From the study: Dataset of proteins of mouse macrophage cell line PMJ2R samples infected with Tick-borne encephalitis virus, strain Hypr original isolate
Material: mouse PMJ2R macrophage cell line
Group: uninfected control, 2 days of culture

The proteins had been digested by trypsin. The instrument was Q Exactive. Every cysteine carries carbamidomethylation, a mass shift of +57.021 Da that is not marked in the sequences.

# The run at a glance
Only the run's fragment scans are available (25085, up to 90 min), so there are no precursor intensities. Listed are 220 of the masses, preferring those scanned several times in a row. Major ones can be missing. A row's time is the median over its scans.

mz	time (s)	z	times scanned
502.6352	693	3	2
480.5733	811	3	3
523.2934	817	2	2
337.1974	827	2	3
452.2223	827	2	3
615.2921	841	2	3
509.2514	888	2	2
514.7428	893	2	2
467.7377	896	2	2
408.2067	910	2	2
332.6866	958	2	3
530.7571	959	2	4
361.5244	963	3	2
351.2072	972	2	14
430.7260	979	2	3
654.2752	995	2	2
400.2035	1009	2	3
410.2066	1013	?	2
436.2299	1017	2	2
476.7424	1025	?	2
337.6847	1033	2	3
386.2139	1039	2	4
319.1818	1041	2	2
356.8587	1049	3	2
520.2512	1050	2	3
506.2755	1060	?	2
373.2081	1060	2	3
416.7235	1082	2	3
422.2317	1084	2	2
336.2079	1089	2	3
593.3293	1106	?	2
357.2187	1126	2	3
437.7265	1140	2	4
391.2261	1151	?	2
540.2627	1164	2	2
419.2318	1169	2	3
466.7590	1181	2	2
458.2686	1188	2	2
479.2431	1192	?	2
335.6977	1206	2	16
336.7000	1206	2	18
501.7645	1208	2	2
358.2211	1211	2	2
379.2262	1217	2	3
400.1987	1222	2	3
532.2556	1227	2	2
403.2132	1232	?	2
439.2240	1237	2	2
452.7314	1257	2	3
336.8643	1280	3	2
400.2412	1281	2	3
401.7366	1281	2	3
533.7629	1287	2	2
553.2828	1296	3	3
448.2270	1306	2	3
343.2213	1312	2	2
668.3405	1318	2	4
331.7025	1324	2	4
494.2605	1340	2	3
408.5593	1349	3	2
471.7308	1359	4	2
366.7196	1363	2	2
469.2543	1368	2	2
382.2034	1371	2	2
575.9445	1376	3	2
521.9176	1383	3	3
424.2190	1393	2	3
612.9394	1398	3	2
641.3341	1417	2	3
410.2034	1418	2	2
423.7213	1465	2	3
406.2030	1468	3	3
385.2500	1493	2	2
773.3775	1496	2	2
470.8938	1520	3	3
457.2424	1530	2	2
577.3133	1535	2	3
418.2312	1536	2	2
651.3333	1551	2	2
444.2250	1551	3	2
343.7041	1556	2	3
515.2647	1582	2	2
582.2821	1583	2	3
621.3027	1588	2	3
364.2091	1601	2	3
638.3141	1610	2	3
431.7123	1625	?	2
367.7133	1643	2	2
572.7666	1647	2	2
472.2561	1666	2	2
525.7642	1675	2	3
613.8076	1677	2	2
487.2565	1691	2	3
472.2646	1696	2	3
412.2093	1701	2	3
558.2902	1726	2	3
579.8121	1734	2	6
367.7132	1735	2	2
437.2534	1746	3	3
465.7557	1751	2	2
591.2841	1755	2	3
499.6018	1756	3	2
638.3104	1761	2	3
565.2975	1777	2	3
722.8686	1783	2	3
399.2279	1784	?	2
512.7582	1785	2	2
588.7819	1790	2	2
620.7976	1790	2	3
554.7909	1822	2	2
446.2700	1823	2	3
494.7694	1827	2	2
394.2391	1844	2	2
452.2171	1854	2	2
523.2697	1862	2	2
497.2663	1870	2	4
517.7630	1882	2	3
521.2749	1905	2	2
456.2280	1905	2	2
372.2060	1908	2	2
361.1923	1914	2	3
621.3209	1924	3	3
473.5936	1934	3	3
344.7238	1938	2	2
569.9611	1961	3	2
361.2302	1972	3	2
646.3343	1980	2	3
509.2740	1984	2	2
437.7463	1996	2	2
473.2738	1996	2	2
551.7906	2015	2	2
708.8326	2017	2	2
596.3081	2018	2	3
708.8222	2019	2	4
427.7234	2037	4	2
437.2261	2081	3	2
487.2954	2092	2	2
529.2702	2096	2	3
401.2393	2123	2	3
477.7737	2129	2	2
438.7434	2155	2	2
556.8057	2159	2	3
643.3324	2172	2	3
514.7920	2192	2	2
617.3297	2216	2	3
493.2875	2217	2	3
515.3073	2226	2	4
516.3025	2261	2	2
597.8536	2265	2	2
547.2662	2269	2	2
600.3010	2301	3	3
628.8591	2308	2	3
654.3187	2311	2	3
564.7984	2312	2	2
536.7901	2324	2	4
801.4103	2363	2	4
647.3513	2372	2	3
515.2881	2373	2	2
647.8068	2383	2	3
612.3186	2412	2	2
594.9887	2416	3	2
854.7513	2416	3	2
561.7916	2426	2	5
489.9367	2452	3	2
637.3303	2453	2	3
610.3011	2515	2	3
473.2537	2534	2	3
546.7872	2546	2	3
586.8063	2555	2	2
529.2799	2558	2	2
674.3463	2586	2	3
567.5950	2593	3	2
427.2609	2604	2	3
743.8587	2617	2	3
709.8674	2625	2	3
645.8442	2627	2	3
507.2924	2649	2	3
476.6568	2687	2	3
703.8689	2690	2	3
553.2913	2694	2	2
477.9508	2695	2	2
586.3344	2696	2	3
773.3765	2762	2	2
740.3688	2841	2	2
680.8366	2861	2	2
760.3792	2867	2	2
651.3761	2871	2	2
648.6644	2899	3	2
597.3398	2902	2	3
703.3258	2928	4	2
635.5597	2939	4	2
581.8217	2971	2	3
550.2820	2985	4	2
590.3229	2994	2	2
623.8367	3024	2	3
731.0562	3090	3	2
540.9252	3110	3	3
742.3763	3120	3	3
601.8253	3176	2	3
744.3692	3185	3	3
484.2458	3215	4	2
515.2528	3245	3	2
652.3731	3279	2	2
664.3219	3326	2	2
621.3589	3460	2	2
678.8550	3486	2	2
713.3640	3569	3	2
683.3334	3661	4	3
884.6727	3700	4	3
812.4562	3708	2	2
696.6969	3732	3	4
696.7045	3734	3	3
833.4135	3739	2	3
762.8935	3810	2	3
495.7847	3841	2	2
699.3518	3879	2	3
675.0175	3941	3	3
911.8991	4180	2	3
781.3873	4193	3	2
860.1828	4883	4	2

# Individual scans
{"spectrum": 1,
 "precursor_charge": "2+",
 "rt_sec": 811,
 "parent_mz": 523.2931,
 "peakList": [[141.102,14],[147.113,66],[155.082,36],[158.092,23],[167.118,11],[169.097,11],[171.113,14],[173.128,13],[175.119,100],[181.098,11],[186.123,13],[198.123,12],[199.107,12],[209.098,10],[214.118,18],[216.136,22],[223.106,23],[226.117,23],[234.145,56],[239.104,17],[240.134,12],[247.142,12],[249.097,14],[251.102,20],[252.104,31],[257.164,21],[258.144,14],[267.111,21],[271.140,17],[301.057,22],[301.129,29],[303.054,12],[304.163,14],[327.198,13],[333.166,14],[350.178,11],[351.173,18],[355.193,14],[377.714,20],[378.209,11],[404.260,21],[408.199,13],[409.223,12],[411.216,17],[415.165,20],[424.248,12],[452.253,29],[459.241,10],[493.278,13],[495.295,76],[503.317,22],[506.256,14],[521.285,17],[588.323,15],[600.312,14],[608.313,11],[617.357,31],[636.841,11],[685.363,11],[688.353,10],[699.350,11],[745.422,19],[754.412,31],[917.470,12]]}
Proposed sequence: KYHNVGLSK (prob. 99%)
Source protein: Heterogeneous nuclear ribonucleoprotein D0 (Hnrnpd, Q60668)
Peak labels: y1 at 147.113 | y2-H2O at 216.136 | y2 at 234.145 | int(GLS-H2O) at 240.134 | int(GLS) at 258.144 | int(NVG) at 271.140 | b6++ at 350.178 | int(HNV) at 351.173 | y7++ at 377.714 | int(HNVG) at 408.199 | b3-H2O at 411.216 | y8++ at 459.241 | y5 at 503.317 | y6 at 617.357 | b6 at 699.350 | y7 at 754.412 | y8 at 917.470

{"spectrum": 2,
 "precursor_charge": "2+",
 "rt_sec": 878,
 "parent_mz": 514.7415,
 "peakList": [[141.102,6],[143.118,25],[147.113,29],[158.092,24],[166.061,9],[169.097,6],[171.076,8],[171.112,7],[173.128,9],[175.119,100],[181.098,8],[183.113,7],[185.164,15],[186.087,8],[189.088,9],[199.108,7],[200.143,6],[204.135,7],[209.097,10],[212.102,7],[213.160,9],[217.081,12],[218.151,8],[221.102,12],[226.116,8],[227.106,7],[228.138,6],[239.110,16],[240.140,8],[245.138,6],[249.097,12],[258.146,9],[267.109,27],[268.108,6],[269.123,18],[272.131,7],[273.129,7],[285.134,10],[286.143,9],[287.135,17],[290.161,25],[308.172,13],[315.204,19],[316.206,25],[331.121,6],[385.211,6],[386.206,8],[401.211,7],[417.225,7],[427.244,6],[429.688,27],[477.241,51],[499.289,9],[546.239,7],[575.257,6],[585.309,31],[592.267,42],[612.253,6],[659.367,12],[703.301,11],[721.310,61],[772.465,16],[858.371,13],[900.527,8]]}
Proposed sequence: GIHEDSTNR (prob. 99%)
Source protein: Heat shock protein HSP 90-beta (Hsp90ab1, P11499)
Peak labels: a2 at 143.118 | y1-NH3 at 158.092 | int(ST-H2O) at 171.076 | b2 at 171.112 | y1 at 175.119 | int(ST) at 189.088 | int(HE-H2O) at 249.097 | int(HE) at 267.109 | b3-H2O at 290.161 | b3 at 308.172 | y7++ at 429.688 | y4 at 477.241 | y5 at 592.267 | y6-H2O at 703.301 | y6 at 721.310 | y7 at 858.371

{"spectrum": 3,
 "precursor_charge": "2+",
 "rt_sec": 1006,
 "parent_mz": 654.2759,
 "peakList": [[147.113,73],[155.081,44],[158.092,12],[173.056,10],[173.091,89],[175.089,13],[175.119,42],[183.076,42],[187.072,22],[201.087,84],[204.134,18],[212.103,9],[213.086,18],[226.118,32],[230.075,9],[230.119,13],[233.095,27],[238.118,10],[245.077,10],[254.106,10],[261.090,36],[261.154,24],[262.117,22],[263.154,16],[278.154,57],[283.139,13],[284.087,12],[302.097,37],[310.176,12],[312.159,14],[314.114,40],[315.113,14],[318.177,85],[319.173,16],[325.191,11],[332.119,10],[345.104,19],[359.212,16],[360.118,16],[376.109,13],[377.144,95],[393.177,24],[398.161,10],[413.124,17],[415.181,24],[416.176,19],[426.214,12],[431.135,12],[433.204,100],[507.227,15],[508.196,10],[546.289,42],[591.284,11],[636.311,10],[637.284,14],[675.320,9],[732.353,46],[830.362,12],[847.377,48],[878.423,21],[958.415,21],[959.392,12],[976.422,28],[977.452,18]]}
Proposed sequence: EAMEDGEIDGNK (prob. 99%)
Source protein: Nucleolin (Ncl, P09405)
Peak labels: y1 at 147.113 | int(DG) at 173.056 | a2 at 173.091 | b2-H2O at 183.076 | int(GE) at 187.072 | b2 at 201.087 | int(ME-CO) at 233.095 | int(ED) at 245.077 | int(ME) at 261.090 | y2 at 261.154 | int(EDG-H2O) at 284.087 | int(EDG) at 302.097 | b3-H2O at 314.114 | y3 at 318.177 | int(DGEI) at 415.181 | y4-NH3 at 416.176 | y4 at 433.204 | y5 at 546.289 | y7 at 732.353 | y8 at 847.377 | y9-H2O at 958.415 | y9-NH3 at 959.392 | y9 at 976.422

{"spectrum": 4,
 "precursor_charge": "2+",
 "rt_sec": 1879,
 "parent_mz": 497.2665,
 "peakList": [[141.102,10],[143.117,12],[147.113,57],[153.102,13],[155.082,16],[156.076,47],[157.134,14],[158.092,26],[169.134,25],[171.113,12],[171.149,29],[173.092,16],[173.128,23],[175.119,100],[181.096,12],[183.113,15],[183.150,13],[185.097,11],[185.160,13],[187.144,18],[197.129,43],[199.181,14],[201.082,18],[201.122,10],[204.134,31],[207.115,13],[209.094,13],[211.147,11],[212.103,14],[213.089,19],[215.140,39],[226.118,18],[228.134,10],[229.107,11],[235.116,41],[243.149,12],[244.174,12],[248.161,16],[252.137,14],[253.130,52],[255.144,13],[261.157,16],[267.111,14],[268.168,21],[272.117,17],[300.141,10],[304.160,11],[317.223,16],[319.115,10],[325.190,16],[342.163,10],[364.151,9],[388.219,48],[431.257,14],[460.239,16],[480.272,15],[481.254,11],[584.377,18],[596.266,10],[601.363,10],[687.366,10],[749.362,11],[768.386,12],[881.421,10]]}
Proposed sequence: EIAEAYLGK (prob. 90%)
Source protein: Heat shock cognate 71 kDa protein (Hspa8, P63017)
Peak labels: y1 at 147.113 | y2 at 204.134 | a2 at 215.140 | y3 at 317.223 | y4 at 480.272

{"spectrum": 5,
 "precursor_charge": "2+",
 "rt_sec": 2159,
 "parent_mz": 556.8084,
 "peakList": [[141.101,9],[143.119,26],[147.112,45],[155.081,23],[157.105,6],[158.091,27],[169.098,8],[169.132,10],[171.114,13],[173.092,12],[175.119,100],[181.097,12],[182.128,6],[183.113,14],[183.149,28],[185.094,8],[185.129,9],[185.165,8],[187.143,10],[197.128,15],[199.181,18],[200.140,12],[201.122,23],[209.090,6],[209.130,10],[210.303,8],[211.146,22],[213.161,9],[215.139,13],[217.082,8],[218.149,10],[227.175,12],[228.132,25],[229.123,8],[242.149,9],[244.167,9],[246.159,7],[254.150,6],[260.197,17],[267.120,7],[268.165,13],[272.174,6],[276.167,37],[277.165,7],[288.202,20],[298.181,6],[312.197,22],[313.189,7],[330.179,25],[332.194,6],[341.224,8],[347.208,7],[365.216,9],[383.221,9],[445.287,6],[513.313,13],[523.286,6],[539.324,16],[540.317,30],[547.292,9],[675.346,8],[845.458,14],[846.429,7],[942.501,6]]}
Proposed sequence: GIPGLQGVDTR (prob. 98%)
Source protein: Multifunctional protein CAD (Cad, B2RQC6)
Peak labels: a2 at 143.119 | y1-NH3 at 158.091 | b2 at 171.114 | y1 at 175.119 | b3 at 268.165 | y2 at 276.167 | y5 at 547.292 | y6 at 675.346 | y8 at 845.458 | y9 at 942.501

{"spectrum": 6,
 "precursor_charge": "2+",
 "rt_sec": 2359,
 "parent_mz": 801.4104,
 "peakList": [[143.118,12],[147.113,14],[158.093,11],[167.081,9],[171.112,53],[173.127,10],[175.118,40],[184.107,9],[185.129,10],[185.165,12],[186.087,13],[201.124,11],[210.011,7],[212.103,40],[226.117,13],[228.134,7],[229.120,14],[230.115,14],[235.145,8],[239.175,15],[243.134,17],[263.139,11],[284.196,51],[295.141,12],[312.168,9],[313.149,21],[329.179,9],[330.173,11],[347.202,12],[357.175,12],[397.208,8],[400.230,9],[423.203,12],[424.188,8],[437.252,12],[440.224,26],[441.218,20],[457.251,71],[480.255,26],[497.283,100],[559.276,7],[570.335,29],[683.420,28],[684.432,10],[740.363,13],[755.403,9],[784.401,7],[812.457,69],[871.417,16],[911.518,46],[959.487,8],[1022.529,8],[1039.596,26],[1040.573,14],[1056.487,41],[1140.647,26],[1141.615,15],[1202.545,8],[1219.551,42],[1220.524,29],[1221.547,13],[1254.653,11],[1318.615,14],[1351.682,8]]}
Proposed sequence: VALVYGQMNEPPGAR (prob. 99%)
Source protein: ATP synthase F(1) complex catalytic subunit beta, mitochondrial (Atp5f1b, P56480)
Peak labels: a2 at 143.118 | y1-NH3 at 158.093 | b2 at 171.112 | y1 at 175.118 | int(PGA) at 226.117 | b3 at 284.196 | y4 at 400.230 | y5-NH3 at 480.255 | y5 at 497.283 | y7 at 740.363 | y10 at 1056.487 | y11 at 1219.551 | y12 at 1318.615

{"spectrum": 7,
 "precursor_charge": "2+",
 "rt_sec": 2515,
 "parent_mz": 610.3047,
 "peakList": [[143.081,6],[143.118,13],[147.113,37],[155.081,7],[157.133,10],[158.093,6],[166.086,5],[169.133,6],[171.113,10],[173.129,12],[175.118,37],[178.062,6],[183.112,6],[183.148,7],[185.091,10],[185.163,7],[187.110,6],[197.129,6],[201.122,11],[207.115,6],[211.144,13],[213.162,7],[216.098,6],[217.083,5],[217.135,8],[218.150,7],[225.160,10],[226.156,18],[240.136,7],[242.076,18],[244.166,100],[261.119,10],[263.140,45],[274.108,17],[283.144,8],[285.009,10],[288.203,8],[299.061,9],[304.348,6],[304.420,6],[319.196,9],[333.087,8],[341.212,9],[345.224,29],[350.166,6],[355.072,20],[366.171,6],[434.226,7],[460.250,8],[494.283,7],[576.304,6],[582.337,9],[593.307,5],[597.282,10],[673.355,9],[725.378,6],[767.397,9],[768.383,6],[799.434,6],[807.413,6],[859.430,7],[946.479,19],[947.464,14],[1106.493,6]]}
Proposed sequence: AAYFGIYDTAK (prob. 90%)
Source protein: ADP/ATP translocase 2 (Slc25a5, P51881)
Peak labels: b2 at 143.081 | y1 at 147.113 | y2-NH3 at 201.122 | y2 at 218.150 | y3 at 319.196 | y4 at 434.226 | y5 at 597.282 | y7 at 767.397 | b7-H2O at 768.383

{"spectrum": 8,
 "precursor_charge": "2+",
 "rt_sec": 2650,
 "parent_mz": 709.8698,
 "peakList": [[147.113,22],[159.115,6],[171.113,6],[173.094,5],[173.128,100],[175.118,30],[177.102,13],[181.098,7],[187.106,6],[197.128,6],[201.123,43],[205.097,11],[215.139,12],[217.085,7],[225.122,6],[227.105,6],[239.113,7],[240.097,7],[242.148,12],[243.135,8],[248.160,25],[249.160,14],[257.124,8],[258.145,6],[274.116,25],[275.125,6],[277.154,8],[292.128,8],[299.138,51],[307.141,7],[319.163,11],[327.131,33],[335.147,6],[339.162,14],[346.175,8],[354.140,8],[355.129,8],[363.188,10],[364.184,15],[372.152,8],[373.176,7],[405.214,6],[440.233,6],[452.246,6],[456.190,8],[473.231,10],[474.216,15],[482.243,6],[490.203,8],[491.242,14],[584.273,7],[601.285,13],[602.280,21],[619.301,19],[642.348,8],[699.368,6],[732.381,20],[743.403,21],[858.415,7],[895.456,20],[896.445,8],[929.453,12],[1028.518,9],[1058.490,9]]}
Proposed sequence: GFSVVADTPELQR (prob. 99%)
Source protein: LIM and SH3 domain protein 1 (Lasp1, Q61792)
Peak labels: y1 at 175.118 | a2 at 177.102 | b2 at 205.097 | b3-H2O at 274.116 | b3 at 292.128 | y5 at 642.348 | y6 at 743.403 | y7 at 858.415 | y8 at 929.453 | y9 at 1028.518

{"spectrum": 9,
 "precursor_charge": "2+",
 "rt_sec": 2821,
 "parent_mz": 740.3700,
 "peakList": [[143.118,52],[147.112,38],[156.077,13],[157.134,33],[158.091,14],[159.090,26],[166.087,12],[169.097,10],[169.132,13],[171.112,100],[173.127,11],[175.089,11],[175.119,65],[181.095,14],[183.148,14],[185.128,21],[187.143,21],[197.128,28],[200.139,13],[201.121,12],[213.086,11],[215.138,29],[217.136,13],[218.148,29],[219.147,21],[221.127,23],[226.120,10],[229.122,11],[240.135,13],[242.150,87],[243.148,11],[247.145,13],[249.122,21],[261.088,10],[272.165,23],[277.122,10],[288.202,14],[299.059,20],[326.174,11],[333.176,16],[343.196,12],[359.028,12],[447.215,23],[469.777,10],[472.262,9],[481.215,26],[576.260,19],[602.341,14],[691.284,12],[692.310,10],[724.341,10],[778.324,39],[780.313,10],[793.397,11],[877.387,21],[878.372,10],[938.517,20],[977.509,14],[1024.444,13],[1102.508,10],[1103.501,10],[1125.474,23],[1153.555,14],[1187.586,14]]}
Proposed sequence: GLAITFVSDENDAK (prob. 99%)
Source protein: Spliceosome RNA helicase Ddx39b (Ddx39b, Q9Z1N5)
Peak labels: a2 at 143.118 | y1 at 147.112 | b2 at 171.112 | y2-H2O at 200.139 | y2-NH3 at 201.121 | y2 at 218.148 | b3 at 242.150 | y3 at 333.176 | y4 at 447.215 | y5 at 576.260 | y6 at 691.284 | y7 at 778.324 | y8 at 877.387 | y9 at 1024.444

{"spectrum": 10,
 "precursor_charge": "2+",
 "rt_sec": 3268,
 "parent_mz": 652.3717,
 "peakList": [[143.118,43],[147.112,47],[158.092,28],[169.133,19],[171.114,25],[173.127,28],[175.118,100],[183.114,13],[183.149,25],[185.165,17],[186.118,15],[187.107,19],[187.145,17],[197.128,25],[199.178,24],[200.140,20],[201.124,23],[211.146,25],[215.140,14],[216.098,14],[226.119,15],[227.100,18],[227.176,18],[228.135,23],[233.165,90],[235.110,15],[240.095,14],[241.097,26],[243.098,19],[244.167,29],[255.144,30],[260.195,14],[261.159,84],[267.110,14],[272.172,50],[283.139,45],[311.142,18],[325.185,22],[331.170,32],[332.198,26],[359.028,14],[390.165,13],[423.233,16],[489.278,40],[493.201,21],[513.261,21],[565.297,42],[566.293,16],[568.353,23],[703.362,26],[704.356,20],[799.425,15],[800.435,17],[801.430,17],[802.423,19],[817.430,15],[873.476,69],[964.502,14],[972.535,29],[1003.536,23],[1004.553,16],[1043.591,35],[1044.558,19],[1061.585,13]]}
Proposed sequence: FLAVGLVDNTVR (prob. 99%)
Source protein: Splicing factor 3B subunit 3 (Sf3b3, Q921M3)
Peak labels: y1-NH3 at 158.092 | y1 at 175.118 | int(AVG) at 228.135 | a2 at 233.165 | b2 at 261.159 | b3 at 332.198 | y4 at 489.278 | y6 at 703.362 | y7-NH3 at 799.425 | y8 at 873.476 | y9 at 972.535 | y10 at 1043.591

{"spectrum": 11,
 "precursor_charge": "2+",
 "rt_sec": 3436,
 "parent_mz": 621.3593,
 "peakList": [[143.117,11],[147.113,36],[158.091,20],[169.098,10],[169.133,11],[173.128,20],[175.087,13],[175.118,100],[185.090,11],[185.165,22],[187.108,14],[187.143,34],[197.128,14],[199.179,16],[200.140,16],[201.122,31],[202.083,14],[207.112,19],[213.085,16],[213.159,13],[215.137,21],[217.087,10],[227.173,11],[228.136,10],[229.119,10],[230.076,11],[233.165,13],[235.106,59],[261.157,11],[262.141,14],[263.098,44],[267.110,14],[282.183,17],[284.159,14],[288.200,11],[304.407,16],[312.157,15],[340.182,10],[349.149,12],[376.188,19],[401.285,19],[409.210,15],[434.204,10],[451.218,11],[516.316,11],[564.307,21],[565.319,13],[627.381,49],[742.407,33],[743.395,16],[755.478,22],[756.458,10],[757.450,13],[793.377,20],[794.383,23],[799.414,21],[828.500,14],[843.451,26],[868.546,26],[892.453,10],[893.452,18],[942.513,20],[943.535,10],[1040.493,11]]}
Proposed sequence: VSIVTPEDILR (prob. 99%)
Source protein: Ubiquitin carboxyl-terminal hydrolase 14 (Usp14, Q9JMA1)
Peak labels: y1-NH3 at 158.091 | b2-H2O at 169.098 | y1 at 175.118 | b2 at 187.108 | b3-H2O at 282.183 | y2 at 288.200 | y3 at 401.285 | y4 at 516.316 | y6 at 742.407 | y7 at 843.451 | y8 at 942.513

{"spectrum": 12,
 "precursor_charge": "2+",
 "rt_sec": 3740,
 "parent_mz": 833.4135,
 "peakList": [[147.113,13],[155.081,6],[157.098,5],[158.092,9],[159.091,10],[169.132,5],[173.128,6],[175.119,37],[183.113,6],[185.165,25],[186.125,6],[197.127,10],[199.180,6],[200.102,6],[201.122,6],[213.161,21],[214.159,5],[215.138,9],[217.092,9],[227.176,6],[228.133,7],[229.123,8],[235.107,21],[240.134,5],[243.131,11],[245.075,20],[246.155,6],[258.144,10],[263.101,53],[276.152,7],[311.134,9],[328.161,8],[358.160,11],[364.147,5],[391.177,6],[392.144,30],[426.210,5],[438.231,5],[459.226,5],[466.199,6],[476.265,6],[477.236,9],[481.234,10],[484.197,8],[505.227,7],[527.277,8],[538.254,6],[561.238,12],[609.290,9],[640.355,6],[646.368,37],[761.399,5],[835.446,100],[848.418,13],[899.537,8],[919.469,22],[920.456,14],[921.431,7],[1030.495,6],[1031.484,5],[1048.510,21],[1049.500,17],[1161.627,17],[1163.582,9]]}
Proposed sequence: FDEILEASDGIMVAR (prob. 99%)
Source protein: Pyruvate kinase PKM (Pkm, P52480)
Peak labels: y1-NH3 at 158.092 | y1 at 175.119 | a2 at 235.107 | y2 at 246.155 | b2 at 263.101 | int(DEI) at 358.160 | a3 at 364.147 | b3 at 392.144 | y4 at 476.265 | a4 at 477.236 | b4 at 505.227 | y6 at 646.368 | y7 at 761.399 | y8 at 848.418 | y9 at 919.469 | y10-H2O at 1030.495 | y10-NH3 at 1031.484 | y10 at 1048.510

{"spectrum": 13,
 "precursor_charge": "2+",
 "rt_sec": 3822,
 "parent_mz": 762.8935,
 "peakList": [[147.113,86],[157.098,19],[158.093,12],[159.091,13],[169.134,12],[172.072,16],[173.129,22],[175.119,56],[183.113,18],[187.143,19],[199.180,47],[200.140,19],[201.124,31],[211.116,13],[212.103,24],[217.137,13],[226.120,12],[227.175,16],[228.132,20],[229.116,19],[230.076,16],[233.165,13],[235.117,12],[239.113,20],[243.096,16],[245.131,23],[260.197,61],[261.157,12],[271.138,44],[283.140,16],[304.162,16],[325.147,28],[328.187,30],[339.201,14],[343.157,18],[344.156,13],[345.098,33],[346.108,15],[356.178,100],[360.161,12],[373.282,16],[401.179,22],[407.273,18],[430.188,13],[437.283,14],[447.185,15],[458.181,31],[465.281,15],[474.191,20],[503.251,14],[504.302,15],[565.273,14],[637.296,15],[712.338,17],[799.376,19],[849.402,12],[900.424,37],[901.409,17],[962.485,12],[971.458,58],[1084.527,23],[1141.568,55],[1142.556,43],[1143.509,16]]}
Proposed sequence: VGNLGLATSFFNER (prob. 99%)
Source protein: ATP-dependent RNA helicase DDX3X (Ddx3x, Q62167) (or a close relative)
Peak labels: b2 at 157.098 | y1-NH3 at 158.093 | y1 at 175.119 | b3 at 271.138 | y2 at 304.162 | y3-NH3 at 401.179 | y4 at 565.273 | y5 at 712.338 | y6 at 799.376 | y7 at 900.424 | y8 at 971.458 | y9 at 1084.527 | y10 at 1141.568

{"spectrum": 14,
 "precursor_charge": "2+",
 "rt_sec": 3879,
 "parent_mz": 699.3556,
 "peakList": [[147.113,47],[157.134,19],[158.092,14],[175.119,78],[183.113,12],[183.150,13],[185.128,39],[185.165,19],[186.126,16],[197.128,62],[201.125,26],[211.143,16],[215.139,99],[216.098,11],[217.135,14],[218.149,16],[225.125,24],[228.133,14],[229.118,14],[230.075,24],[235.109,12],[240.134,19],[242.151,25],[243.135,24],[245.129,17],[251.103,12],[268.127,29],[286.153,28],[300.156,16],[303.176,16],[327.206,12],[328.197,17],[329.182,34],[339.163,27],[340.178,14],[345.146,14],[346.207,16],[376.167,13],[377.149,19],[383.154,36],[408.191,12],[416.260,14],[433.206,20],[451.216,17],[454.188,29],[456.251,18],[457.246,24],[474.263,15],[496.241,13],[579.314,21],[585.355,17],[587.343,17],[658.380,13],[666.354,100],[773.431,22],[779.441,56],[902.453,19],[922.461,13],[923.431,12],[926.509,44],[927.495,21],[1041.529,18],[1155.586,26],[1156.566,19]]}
Proposed sequence: ELNDFISYLQR (prob. 99%)
Source protein: Protein disulfide-isomerase A3 (Pdia3, P27773)
Peak labels: y1-NH3 at 158.092 | y1 at 175.119 | int(IS-H2O) at 183.113 | int(IS) at 201.125 | a2 at 215.139 | b2-H2O at 225.125 | int(LN) at 228.133 | int(ND) at 230.075 | int(LQ) at 242.151 | b2 at 243.135 | int(SY) at 251.103 | y2-NH3 at 286.153 | y2 at 303.176 | a3 at 329.182 | b3-H2O at 339.163 | y3 at 416.260 | b4-H2O at 454.188 | y5 at 666.354 | y6 at 779.441 | y7 at 926.509 | y8 at 1041.529 | y9 at 1155.586

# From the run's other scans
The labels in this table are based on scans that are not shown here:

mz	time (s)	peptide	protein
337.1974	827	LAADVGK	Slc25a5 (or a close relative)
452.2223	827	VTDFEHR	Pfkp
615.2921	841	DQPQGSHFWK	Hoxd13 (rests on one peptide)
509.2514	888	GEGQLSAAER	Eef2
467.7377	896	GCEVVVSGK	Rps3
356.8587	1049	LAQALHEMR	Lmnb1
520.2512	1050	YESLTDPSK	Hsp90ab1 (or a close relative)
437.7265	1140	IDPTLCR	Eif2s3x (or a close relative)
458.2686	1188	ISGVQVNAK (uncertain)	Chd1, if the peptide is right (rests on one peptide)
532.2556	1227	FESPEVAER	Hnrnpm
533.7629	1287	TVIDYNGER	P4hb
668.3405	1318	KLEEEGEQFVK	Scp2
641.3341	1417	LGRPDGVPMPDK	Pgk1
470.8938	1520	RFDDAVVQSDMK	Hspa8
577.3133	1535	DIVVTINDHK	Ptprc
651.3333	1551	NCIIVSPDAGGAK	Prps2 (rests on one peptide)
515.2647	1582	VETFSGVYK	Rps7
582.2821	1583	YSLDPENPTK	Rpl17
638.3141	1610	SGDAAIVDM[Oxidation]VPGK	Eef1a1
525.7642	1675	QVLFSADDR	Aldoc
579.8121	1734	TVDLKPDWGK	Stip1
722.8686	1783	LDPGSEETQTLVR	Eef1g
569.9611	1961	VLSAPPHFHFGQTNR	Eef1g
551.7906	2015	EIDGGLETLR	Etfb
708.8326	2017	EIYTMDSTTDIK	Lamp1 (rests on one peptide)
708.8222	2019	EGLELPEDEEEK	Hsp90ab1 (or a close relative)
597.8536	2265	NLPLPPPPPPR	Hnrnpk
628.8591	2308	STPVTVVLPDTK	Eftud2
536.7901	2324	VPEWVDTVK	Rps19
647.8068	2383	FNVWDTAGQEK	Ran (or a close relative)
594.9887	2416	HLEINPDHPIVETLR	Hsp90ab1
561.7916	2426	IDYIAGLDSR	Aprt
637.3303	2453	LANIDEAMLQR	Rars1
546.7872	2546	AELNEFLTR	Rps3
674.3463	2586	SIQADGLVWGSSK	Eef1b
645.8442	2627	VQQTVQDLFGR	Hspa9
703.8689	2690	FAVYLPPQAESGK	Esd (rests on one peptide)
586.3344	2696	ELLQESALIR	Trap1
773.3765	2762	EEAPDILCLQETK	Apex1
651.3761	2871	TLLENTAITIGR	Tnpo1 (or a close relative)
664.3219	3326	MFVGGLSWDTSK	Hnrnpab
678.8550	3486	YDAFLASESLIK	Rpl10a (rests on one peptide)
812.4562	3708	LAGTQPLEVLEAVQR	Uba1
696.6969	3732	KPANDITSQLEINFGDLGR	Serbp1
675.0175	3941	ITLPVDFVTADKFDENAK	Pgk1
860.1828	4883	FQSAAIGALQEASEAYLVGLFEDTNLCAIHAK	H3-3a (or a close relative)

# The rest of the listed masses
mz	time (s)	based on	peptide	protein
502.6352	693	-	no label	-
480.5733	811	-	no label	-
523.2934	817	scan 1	KYHNVGLSK	Hnrnpd
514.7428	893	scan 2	GIHEDSTNR	Hsp90ab1
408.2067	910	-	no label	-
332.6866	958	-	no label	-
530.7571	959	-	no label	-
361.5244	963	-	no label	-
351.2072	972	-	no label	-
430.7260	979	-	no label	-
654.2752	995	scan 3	EAMEDGEIDGNK	Ncl
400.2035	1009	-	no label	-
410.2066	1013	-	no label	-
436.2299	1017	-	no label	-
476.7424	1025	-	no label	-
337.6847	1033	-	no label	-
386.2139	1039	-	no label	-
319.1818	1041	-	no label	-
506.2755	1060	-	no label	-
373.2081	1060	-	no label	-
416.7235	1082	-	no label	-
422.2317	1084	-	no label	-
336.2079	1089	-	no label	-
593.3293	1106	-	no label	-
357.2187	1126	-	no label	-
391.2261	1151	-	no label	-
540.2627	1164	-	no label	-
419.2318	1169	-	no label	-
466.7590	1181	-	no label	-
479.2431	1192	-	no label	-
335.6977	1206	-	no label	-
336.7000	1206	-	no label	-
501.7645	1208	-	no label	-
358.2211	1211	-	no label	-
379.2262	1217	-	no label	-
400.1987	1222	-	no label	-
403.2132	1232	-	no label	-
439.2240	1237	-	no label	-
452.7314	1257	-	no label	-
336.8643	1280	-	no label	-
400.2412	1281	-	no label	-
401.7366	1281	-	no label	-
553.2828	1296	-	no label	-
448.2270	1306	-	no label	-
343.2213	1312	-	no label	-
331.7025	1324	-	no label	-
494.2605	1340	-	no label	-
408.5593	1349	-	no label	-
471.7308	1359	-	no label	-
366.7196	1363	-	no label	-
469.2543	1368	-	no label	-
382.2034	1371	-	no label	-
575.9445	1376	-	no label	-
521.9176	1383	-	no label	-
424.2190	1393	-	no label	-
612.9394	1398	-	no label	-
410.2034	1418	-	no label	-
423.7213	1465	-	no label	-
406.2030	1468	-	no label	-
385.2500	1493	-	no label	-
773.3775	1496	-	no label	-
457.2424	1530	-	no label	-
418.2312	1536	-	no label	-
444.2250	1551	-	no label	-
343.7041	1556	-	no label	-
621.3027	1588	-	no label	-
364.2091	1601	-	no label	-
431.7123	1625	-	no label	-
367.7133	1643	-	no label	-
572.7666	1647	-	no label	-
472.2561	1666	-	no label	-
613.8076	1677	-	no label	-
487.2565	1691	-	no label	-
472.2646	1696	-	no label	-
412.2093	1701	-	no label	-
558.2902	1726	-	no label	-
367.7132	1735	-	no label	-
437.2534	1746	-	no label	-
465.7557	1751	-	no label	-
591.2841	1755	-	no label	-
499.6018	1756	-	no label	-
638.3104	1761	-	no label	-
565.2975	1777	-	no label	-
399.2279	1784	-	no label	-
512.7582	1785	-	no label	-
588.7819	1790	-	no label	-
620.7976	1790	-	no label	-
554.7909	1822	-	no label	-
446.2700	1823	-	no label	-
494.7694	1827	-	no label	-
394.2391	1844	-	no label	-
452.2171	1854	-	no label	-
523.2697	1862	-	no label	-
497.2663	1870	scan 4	EIAEAYLGK	Hspa8
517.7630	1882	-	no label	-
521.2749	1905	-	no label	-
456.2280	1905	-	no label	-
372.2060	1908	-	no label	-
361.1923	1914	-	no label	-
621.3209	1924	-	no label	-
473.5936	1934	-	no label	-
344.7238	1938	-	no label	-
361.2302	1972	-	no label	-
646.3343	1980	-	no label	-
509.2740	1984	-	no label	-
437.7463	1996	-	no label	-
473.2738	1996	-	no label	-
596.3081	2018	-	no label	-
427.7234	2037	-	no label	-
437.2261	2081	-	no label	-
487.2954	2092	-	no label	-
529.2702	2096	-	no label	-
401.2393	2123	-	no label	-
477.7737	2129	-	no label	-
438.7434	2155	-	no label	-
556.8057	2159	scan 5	GIPGLQGVDTR	Cad
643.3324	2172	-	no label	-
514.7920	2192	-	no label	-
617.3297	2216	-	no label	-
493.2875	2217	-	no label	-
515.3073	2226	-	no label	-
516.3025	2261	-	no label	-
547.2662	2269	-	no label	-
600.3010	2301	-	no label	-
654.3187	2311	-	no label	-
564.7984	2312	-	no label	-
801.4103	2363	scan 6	VALVYGQMNEPPGAR	Atp5f1b
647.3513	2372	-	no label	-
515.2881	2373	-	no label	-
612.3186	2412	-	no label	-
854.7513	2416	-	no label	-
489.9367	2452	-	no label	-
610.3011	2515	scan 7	AAYFGIYDTAK	Slc25a5
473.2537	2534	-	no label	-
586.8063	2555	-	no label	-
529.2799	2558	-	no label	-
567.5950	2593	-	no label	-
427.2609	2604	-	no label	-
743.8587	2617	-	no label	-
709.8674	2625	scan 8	GFSVVADTPELQR	Lasp1
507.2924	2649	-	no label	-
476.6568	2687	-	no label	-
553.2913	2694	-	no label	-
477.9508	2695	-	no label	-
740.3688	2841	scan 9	GLAITFVSDENDAK	Ddx39b
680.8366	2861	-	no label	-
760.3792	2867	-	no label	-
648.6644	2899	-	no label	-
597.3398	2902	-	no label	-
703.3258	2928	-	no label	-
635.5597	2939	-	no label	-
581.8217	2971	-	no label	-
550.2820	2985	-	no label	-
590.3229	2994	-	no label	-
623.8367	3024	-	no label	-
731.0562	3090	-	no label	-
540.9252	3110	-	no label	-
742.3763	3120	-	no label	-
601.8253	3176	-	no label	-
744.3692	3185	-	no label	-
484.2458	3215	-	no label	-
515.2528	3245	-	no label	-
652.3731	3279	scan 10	FLAVGLVDNTVR	Sf3b3
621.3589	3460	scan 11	VSIVTPEDILR	Usp14
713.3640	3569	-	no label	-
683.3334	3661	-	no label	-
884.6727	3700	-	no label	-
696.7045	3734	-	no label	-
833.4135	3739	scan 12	FDEILEASDGIMVAR	Pkm
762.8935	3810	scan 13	VGNLGLATSFFNER	Ddx3x (or a close relative)
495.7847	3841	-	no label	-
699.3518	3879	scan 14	ELNDFISYLQR	Pdia3
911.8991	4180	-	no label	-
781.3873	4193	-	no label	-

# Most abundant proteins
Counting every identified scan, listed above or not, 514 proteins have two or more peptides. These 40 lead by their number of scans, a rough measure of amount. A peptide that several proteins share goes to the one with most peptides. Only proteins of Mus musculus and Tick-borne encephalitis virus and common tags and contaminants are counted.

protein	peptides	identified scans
Pyruvate kinase PKM (Pkm, P52480)	32	110
Alpha-enolase (Eno1, P17182)	22	79
Actin, cytoplasmic 2 (Actg1, P63260)	21	76
AHNAK nucleoprotein (Ahnak, E9Q616)	51	65
60 kDa heat shock protein, mitochondrial (Hspd1, P63038)	27	64
Phosphoglycerate kinase 1 (Pgk1, P09411)	24	63
Heat shock cognate 71 kDa protein (Hspa8, P63017)	23	57
Plastin-2 (Lcp1, Q61233)	29	54
Histone H4 (H4c1, P62806)	7	50
Heat shock protein HSP 90-beta (Hsp90ab1, P11499)	19	49
Histone H2B type 1-C/E/G (H2bc4, Q6ZWY9) (or a close relative)	8	45
Elongation factor 1-alpha 1 (Eef1a1, P10126)	20	44
Glyceraldehyde-3-phosphate dehydrogenase (Gapdh, P16858)	14	43
ATP synthase F(1) complex catalytic subunit beta, mitochondrial (Atp5f1b, P56480)	15	36
Cofilin-1 (Cfl1, P18760)	11	36
Tubulin beta-5 chain (Tubb5, P99024)	19	35
Fructose-bisphosphate aldolase A (Aldoa, P05064)	18	35
Myosin-9 (Myh9, Q8VDD5)	30	34
Triosephosphate isomerase (Tpi1, P17751)	14	33
Nucleolin (Ncl, P09405)	13	31
Elongation factor 2 (Eef2, P58252)	22	30
Keratin, type II cytoskeletal 1 (KRT1, P04264, Homo sapiens), a common contaminant	16	29
Histone H2AX (H2ax, P27661) (or a close relative)	5	29
Histone H3.2 (H3c2, P84228)	10	28
ATP synthase F(1) complex subunit alpha, mitochondrial (Atp5f1a, Q03265)	16	27
Transketolase (Tkt, P40142)	16	25
L-lactate dehydrogenase A chain (Ldha, P06151)	12	25
Clathrin heavy chain 1 (Cltc, Q68FD5)	22	24
Tubulin alpha-1B chain (Tuba1b, P05213) (or a close relative)	15	24
Malate dehydrogenase, mitochondrial (Mdh2, P08249)	15	23
Phosphoglycerate mutase 1 (Pgam1, Q9DBJ1)	12	23
Profilin-1 (Pfn1, P62962)	8	23
Vimentin (Vim, P20152)	15	22
Endoplasmic reticulum chaperone BiP (Hspa5, P20029)	13	22
14-3-3 protein zeta/delta (Ywhaz, P63101)	11	21
Small ribosomal subunit protein uS3 (Rps3, P62908)	11	21
Nucleophosmin (Npm1, Q61937)	10	20
Heterogeneous nuclear ribonucleoprotein K (Hnrnpk, P61979)	9	20
Moesin (Msn, P26041)	14	19
Stress-70 protein, mitochondrial (Hspa9, P38647)	12	19